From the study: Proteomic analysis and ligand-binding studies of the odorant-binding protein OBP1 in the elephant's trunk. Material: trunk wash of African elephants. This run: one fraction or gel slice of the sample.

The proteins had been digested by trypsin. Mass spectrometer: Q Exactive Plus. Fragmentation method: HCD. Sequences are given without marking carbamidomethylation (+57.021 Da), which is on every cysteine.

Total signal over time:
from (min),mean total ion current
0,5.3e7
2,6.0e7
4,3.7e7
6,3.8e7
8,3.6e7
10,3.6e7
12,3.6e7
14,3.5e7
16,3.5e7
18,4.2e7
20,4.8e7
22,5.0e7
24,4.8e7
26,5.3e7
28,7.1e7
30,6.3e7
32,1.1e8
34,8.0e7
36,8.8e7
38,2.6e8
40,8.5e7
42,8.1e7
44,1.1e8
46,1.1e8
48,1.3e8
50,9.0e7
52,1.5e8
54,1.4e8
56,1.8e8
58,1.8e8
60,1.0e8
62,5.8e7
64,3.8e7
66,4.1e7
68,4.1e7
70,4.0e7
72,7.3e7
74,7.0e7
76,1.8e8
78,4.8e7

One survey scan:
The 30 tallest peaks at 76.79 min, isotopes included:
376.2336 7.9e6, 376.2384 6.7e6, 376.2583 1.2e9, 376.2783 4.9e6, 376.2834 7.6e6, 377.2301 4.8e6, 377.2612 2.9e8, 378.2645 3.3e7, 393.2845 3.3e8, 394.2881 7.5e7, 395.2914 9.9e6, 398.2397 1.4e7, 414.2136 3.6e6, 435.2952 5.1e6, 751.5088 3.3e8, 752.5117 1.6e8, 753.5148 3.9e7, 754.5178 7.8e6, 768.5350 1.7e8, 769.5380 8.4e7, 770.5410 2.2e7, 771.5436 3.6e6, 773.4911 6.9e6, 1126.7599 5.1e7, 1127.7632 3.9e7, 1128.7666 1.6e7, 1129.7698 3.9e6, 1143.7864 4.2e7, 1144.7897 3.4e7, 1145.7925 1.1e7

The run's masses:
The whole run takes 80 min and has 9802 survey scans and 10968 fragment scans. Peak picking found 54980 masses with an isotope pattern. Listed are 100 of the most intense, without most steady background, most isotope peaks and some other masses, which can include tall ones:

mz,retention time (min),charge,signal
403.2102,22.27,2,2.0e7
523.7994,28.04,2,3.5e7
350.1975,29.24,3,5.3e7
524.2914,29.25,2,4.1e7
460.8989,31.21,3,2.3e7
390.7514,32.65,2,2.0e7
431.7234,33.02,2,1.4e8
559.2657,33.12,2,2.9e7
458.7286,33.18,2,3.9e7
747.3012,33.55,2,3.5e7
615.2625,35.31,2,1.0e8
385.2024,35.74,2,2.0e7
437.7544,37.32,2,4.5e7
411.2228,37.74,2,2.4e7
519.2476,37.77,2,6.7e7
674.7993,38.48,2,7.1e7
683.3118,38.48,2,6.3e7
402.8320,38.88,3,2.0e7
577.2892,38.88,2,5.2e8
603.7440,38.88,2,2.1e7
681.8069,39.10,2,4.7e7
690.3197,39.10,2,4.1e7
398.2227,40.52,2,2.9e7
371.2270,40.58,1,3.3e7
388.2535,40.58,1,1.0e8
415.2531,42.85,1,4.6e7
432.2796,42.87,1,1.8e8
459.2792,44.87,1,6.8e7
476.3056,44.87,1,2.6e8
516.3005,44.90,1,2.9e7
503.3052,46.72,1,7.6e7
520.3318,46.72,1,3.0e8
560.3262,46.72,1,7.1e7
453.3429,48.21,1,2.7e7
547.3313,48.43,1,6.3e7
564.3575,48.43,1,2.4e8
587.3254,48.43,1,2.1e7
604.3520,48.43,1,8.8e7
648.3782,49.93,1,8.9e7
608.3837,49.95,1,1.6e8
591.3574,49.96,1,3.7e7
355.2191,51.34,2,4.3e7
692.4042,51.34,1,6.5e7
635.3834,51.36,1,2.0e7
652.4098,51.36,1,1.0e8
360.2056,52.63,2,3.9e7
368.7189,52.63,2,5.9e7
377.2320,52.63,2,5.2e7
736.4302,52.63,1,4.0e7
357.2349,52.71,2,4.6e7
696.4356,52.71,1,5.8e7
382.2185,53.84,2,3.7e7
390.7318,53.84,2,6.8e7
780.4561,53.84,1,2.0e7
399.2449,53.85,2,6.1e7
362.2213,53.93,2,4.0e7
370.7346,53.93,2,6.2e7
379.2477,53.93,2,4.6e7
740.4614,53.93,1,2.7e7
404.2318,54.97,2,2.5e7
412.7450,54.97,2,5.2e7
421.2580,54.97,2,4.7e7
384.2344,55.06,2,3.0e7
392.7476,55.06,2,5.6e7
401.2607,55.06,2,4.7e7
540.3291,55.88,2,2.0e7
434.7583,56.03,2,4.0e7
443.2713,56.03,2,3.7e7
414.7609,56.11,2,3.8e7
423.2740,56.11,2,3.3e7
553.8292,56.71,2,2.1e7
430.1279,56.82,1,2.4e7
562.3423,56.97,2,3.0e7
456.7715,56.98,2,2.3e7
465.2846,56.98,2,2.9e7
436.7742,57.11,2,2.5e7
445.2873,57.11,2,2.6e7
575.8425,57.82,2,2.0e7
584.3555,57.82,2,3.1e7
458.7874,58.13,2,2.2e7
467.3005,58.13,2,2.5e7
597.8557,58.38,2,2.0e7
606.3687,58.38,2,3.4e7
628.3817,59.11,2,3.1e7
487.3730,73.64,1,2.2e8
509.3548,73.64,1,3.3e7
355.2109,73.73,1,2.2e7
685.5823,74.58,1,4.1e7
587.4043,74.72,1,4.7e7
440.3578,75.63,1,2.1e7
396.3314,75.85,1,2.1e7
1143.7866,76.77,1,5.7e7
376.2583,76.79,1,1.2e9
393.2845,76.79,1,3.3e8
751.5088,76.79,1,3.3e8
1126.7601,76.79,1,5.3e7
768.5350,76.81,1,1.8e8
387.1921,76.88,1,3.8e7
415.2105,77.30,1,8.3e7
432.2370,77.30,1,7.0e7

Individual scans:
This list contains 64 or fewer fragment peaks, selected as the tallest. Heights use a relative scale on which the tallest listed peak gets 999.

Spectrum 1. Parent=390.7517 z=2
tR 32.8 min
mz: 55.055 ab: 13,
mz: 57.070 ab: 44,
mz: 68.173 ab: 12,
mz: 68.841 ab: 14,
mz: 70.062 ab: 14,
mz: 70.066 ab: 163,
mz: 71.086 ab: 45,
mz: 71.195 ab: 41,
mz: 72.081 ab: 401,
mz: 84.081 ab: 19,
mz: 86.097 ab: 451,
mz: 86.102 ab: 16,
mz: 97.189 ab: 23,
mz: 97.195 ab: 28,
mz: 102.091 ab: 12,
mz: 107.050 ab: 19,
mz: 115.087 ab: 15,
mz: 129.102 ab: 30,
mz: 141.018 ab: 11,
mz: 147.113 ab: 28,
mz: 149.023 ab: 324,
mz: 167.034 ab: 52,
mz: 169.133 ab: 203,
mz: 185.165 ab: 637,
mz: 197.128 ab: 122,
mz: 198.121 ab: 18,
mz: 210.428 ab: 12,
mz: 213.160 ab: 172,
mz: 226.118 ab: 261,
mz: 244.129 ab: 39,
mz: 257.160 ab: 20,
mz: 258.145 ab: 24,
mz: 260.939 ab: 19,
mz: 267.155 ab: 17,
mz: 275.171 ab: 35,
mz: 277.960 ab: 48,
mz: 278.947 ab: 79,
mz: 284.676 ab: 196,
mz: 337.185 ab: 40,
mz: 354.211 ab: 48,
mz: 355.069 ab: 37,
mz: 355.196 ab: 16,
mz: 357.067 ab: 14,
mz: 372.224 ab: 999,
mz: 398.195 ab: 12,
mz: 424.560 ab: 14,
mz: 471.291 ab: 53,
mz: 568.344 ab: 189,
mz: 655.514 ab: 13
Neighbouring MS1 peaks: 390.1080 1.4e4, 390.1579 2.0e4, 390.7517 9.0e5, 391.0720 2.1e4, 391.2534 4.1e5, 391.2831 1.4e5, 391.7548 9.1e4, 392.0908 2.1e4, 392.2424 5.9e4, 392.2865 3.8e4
Fragment ions: immonium P = 70.066, immonium V = 72.081, immonium K-NH3 = 84.081, immonium L/I = 86.097, y1-H2O = 129.102, y1 = 147.113, internal PV-CO = 169.133, a2 = 185.165, internal PV = 197.128, internal PQ-CO = 198.121, b2 = 213.160, internal PQ = 226.118, y2-H2O = 257.160, y2-NH3 = 258.145, y2 = 275.171, y5++ = 284.676, y3-H2O = 354.211, y3-NH3 = 355.196, y3 = 372.224, y4 = 471.291, y5 = 568.344
Possible peptides:
- VLPVPQK (prob. 0.95)
Protein: Beta-casein (CSN2, P02666, Bos taurus), a common contaminant

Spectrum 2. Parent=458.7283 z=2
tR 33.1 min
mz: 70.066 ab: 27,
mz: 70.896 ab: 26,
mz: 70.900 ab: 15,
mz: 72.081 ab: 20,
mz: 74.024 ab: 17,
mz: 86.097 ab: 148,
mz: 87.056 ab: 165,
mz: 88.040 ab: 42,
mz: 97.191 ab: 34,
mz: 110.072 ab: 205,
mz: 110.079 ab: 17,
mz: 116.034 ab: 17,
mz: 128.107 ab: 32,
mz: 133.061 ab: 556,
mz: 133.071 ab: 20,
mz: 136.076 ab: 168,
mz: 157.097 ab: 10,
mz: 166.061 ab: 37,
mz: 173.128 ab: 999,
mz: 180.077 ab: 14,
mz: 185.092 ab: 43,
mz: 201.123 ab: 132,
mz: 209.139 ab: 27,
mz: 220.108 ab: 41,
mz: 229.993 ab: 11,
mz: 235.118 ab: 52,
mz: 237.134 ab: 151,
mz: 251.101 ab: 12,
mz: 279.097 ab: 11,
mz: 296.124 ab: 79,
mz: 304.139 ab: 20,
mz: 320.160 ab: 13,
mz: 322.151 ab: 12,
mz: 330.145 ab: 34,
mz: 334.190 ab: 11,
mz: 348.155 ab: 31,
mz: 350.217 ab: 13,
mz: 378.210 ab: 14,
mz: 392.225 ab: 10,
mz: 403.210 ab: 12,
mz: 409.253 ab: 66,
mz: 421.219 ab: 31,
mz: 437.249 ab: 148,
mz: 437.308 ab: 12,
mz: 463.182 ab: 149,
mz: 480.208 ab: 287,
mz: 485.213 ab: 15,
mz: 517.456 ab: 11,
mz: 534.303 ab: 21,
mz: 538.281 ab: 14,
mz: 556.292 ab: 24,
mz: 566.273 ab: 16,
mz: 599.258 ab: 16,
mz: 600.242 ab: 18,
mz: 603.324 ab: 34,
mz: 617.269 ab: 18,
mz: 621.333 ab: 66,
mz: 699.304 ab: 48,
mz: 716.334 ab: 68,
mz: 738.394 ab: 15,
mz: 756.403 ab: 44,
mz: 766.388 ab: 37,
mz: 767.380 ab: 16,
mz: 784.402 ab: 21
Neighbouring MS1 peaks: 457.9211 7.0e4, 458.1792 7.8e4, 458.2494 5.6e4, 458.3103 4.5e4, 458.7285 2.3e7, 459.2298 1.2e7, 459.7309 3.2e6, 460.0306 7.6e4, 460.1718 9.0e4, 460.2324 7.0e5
Fragment ions: immonium P = 70.066, immonium V = 72.081, immonium L/I = 86.097, immonium N = 87.056, immonium H = 110.072, y1-NH3 = 116.034, y1 = 133.061, immonium Y = 136.076, internal PS-CO = 157.097, a2 = 173.128, internal PS = 185.092, b2 = 201.123, internal VH-CO = 209.139, internal HP = 235.118, internal VH = 237.134, internal SY = 251.101, y2-NH3 = 279.097, y2 = 296.124, internal HPS-H2O = 304.139, internal HPS = 322.151, internal PSY-H2O = 330.145, internal PSY = 348.155, internal IVH = 350.217, a4 = 409.253, internal VHPS = 421.219, b4 = 437.249, y4-NH3 = 463.182, y4 = 480.208, internal HPSY = 485.213, b5 = 534.303, y5-H2O = 599.258, y5-NH3 = 600.242, b6-H2O = 603.324, y5 = 617.269, b6 = 621.333, y6-NH3 = 699.304, y6 = 716.334, a7 = 756.403, b7-H2O = 766.388, b7 = 784.402
Possible peptides:
- SIVHPSYN (prob. 0.99)
Protein: Serine protease 1 (PRSS1, P00760, Bos taurus), a common contaminant

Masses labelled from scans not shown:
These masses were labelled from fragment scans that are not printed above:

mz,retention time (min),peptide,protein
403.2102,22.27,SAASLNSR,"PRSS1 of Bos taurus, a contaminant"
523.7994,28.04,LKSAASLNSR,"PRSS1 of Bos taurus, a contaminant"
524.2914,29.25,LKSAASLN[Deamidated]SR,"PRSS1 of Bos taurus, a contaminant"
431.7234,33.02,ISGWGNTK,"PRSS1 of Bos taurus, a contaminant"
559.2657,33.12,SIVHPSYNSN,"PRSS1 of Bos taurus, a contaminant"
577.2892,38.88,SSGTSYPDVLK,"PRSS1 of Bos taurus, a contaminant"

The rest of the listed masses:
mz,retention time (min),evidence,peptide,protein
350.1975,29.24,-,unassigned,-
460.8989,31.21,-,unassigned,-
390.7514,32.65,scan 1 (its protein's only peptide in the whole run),VLPVPQK,"CSN2 of Bos taurus, a contaminant (rests on one peptide)"
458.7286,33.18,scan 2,SIVHPSYN,"PRSS1 of Bos taurus, a contaminant"
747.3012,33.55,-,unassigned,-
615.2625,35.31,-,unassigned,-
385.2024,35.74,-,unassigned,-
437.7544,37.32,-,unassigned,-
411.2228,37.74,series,"likely an ethoxylated polymer, in a series 44.026 Da apart in neutral mass",-
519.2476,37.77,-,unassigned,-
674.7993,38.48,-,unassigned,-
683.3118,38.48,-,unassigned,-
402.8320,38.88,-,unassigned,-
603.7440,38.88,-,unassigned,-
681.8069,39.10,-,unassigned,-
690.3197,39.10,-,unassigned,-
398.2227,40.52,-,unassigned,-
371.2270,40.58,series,"likely an ethoxylated polymer, in a series 44.026 Da apart in neutral mass",-
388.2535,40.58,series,"likely an ethoxylated polymer, in a series 44.026 Da apart in neutral mass",-
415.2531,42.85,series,"likely an ethoxylated polymer, in a series 44.026 Da apart in neutral mass",-
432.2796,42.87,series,"likely an ethoxylated polymer, in a series 44.026 Da apart in neutral mass",-
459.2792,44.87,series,"likely an ethoxylated polymer, in a series 44.026 Da apart in neutral mass",-
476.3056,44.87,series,"likely an ethoxylated polymer, in a series 44.026 Da apart in neutral mass",-
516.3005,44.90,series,"likely an ethoxylated polymer, in a series 44.026 Da apart in neutral mass",-
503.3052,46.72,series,"likely an ethoxylated polymer, in a series 44.026 Da apart in neutral mass",-
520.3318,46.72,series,"likely an ethoxylated polymer, in a series 44.026 Da apart in neutral mass",-
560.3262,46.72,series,"likely an ethoxylated polymer, in a series 44.026 Da apart in neutral mass",-
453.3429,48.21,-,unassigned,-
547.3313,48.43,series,"likely an ethoxylated polymer, in a series 44.026 Da apart in neutral mass",-
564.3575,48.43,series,"likely an ethoxylated polymer, in a series 44.026 Da apart in neutral mass",-
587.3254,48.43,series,"likely an ethoxylated polymer, in a series 44.026 Da apart in neutral mass",-
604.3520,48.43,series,"likely an ethoxylated polymer, in a series 44.026 Da apart in neutral mass",-
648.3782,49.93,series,"likely an ethoxylated polymer, in a series 44.026 Da apart in neutral mass",-
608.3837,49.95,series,"likely an ethoxylated polymer, in a series 44.026 Da apart in neutral mass",-
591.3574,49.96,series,"likely an ethoxylated polymer, in a series 44.026 Da apart in neutral mass",-
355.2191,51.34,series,"likely an ethoxylated polymer, in a series 44.026 Da apart in neutral mass",-
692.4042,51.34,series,"likely an ethoxylated polymer, in a series 44.026 Da apart in neutral mass",-
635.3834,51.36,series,"likely an ethoxylated polymer, in a series 44.026 Da apart in neutral mass",-
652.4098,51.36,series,"likely an ethoxylated polymer, in a series 44.026 Da apart in neutral mass",-
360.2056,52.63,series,"likely an ethoxylated polymer, in a series 44.026 Da apart in neutral mass",-
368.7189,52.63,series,"likely an ethoxylated polymer, in a series 44.026 Da apart in neutral mass",-
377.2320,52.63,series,"likely an ethoxylated polymer, in a series 44.026 Da apart in neutral mass",-
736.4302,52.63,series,"likely an ethoxylated polymer, in a series 44.026 Da apart in neutral mass",-
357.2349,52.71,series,"likely an ethoxylated polymer, in a series 44.026 Da apart in neutral mass",-
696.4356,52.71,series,"likely an ethoxylated polymer, in a series 44.026 Da apart in neutral mass",-
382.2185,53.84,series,"likely an ethoxylated polymer, in a series 44.026 Da apart in neutral mass",-
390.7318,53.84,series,"likely an ethoxylated polymer, in a series 44.026 Da apart in neutral mass",-
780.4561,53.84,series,"likely an ethoxylated polymer, in a series 44.026 Da apart in neutral mass",-
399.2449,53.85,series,"likely an ethoxylated polymer, in a series 44.026 Da apart in neutral mass",-
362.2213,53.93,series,"likely an ethoxylated polymer, in a series 44.026 Da apart in neutral mass",-
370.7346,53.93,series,"likely an ethoxylated polymer, in a series 44.026 Da apart in neutral mass",-
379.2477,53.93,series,"likely an ethoxylated polymer, in a series 44.026 Da apart in neutral mass",-
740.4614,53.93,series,"likely an ethoxylated polymer, in a series 44.026 Da apart in neutral mass",-
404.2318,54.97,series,"likely an ethoxylated polymer, in a series 44.026 Da apart in neutral mass",-
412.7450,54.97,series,"likely an ethoxylated polymer, in a series 44.026 Da apart in neutral mass",-
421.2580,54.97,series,"likely an ethoxylated polymer, in a series 44.026 Da apart in neutral mass",-
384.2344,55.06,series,"likely an ethoxylated polymer, in a series 44.026 Da apart in neutral mass",-
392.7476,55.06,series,"likely an ethoxylated polymer, in a series 44.026 Da apart in neutral mass",-
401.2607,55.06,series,"likely an ethoxylated polymer, in a series 44.026 Da apart in neutral mass",-
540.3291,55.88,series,"likely an ethoxylated polymer, in a series 44.026 Da apart in neutral mass",-
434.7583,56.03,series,"likely an ethoxylated polymer, in a series 44.026 Da apart in neutral mass",-
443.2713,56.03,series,"likely an ethoxylated polymer, in a series 44.026 Da apart in neutral mass",-
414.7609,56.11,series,"likely an ethoxylated polymer, in a series 44.026 Da apart in neutral mass",-
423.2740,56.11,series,"likely an ethoxylated polymer, in a series 44.026 Da apart in neutral mass",-
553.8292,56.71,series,"likely an ethoxylated polymer, in a series 44.026 Da apart in neutral mass",-
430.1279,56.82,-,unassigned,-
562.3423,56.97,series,"likely an ethoxylated polymer, in a series 44.026 Da apart in neutral mass",-
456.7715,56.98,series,"likely an ethoxylated polymer, in a series 44.026 Da apart in neutral mass",-
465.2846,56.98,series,"likely an ethoxylated polymer, in a series 44.026 Da apart in neutral mass",-
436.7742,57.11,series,"likely an ethoxylated polymer, in a series 44.026 Da apart in neutral mass",-
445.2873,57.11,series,"likely an ethoxylated polymer, in a series 44.026 Da apart in neutral mass",-
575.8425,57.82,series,"likely an ethoxylated polymer, in a series 44.026 Da apart in neutral mass",-
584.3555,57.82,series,"likely an ethoxylated polymer, in a series 44.026 Da apart in neutral mass",-
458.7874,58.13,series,"likely an ethoxylated polymer, in a series 44.026 Da apart in neutral mass",-
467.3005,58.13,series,"likely an ethoxylated polymer, in a series 44.026 Da apart in neutral mass",-
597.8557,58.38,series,"likely an ethoxylated polymer, in a series 44.026 Da apart in neutral mass",-
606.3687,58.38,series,"likely an ethoxylated polymer, in a series 44.026 Da apart in neutral mass",-
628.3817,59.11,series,"likely an ethoxylated polymer, in a series 44.026 Da apart in neutral mass",-
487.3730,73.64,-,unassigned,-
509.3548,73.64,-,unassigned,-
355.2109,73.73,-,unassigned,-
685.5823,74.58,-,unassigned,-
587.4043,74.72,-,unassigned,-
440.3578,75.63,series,"likely an ethoxylated polymer, in a series 44.026 Da apart in neutral mass",-
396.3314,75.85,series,"likely an ethoxylated polymer, in a series 44.026 Da apart in neutral mass",-
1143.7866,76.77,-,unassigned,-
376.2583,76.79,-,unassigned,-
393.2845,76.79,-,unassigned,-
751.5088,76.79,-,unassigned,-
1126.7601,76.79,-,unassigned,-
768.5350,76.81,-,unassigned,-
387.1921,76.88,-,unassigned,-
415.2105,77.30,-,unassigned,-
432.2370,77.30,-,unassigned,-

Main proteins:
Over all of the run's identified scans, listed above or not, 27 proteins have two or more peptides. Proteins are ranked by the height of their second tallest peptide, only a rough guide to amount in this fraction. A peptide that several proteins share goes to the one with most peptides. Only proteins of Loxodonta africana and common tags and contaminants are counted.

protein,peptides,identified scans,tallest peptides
"Serine protease 1 (PRSS1, P00760, Bos taurus), a common contaminant",36,87,5.2e8 1.4e8 4.1e7
"Keratin, type II cytoskeletal 1 (KRT1, P04264, Homo sapiens), a common contaminant",21,26,1.3e7 1.0e7 3.1e6
"Keratin, type I cytoskeletal 9 (KRT9, P35527, Homo sapiens), a common contaminant",17,21,1.3e7 6.5e6 5.0e6
Lipocalin/cytosolic fatty-acid binding domain-containing protein (G3UMG1),9,12,1.4e7 4.7e6 4.4e6
"Lipocalin 1 (LCN1, G3TP48)",12,22,7.6e6 3.7e6 3.6e6
"Keratin 75 (KRT75, G3SSA6)",13,19,6.5e6 2.5e6 2.2e6
"Keratin, type I cytoskeletal 10 (KRT10, P13645, Homo sapiens), a common contaminant",16,19,1.2e7 2.3e6 2.2e6
"Keratin, type II cytoskeletal 2 epidermal (KRT2, P35908, Homo sapiens), a common contaminant",13,13,3.1e6 1.6e6 1.2e6
"Beta-2-microglobulin (B2M, A0A7T6ZK22)",4,10,7.1e6 1.2e6 4.0e5
"Hornerin (HRNR, Q86YZ3, Homo sapiens), a common contaminant",7,8,9.8e5 5.0e5 2.6e5
"Keratin, type I cytoskeletal 16 (KRT16, P08779, Homo sapiens), a common contaminant",3,4,7.2e5 4.3e5 1.1e5
"Keratin, type I cytoskeletal 14 (KRT14, P02533, Homo sapiens), a common contaminant",7,7,6.4e5 4.0e5 3.0e5
"S100 calcium binding protein A8 (S100A8, G3TZS9)",3,3,6.6e5 4.0e5 2.8e5
"Dermcidin (DCD, P81605, Homo sapiens), a common contaminant",4,5,7.0e5 3.7e5 2.7e5
Lipocalin/cytosolic fatty-acid binding domain-containing protein (G3TW30),2,2,3.5e5 3.1e5
"Keratin, type II cytoskeletal 5 (KRT5, P13647, Homo sapiens), a common contaminant",7,8,6.3e5 2.9e5 2.6e5
"Keratin 5 (KRT5, G3T5Z4)",4,5,6.6e5 2.6e5 1.4e5
"Beta-lactoglobulin (LGB, P02754, Bos taurus), a common contaminant",2,3,4.5e5 2.6e5
"lysozyme (LYZF2, A0A077S1L2)",2,2,4.2e5 2.4e5
Ubiquitin-like domain-containing protein (G3ULD2),3,3,1.6e6 1.7e5 1.2e5
Ig-like domain-containing protein (G3TXJ6),3,3,2.4e5 1.2e5 0
"Keratin, type II cytoskeletal 6B (KRT6B, P04259, Homo sapiens), a common contaminant",4,4,2.2e5 1.1e5 6.5e4
"Albumin (ALB, P02768, Homo sapiens), a common contaminant",2,2,2.1e5 1.1e5
"Filaggrin-2 (FLG2, Q5D862, Homo sapiens), a common contaminant",2,2,9.7e4 8.4e4
"Desmoplakin (DSP, G3TRF5)",5,5,1.3e5 8.2e4 4.9e4
"Prolactin-induced protein (PIP, G5E6U7)",2,3,2.6e6 5.7e4
"Trefoil factor 3 (TFF3, G3T9W2)",2,3,4.5e6 0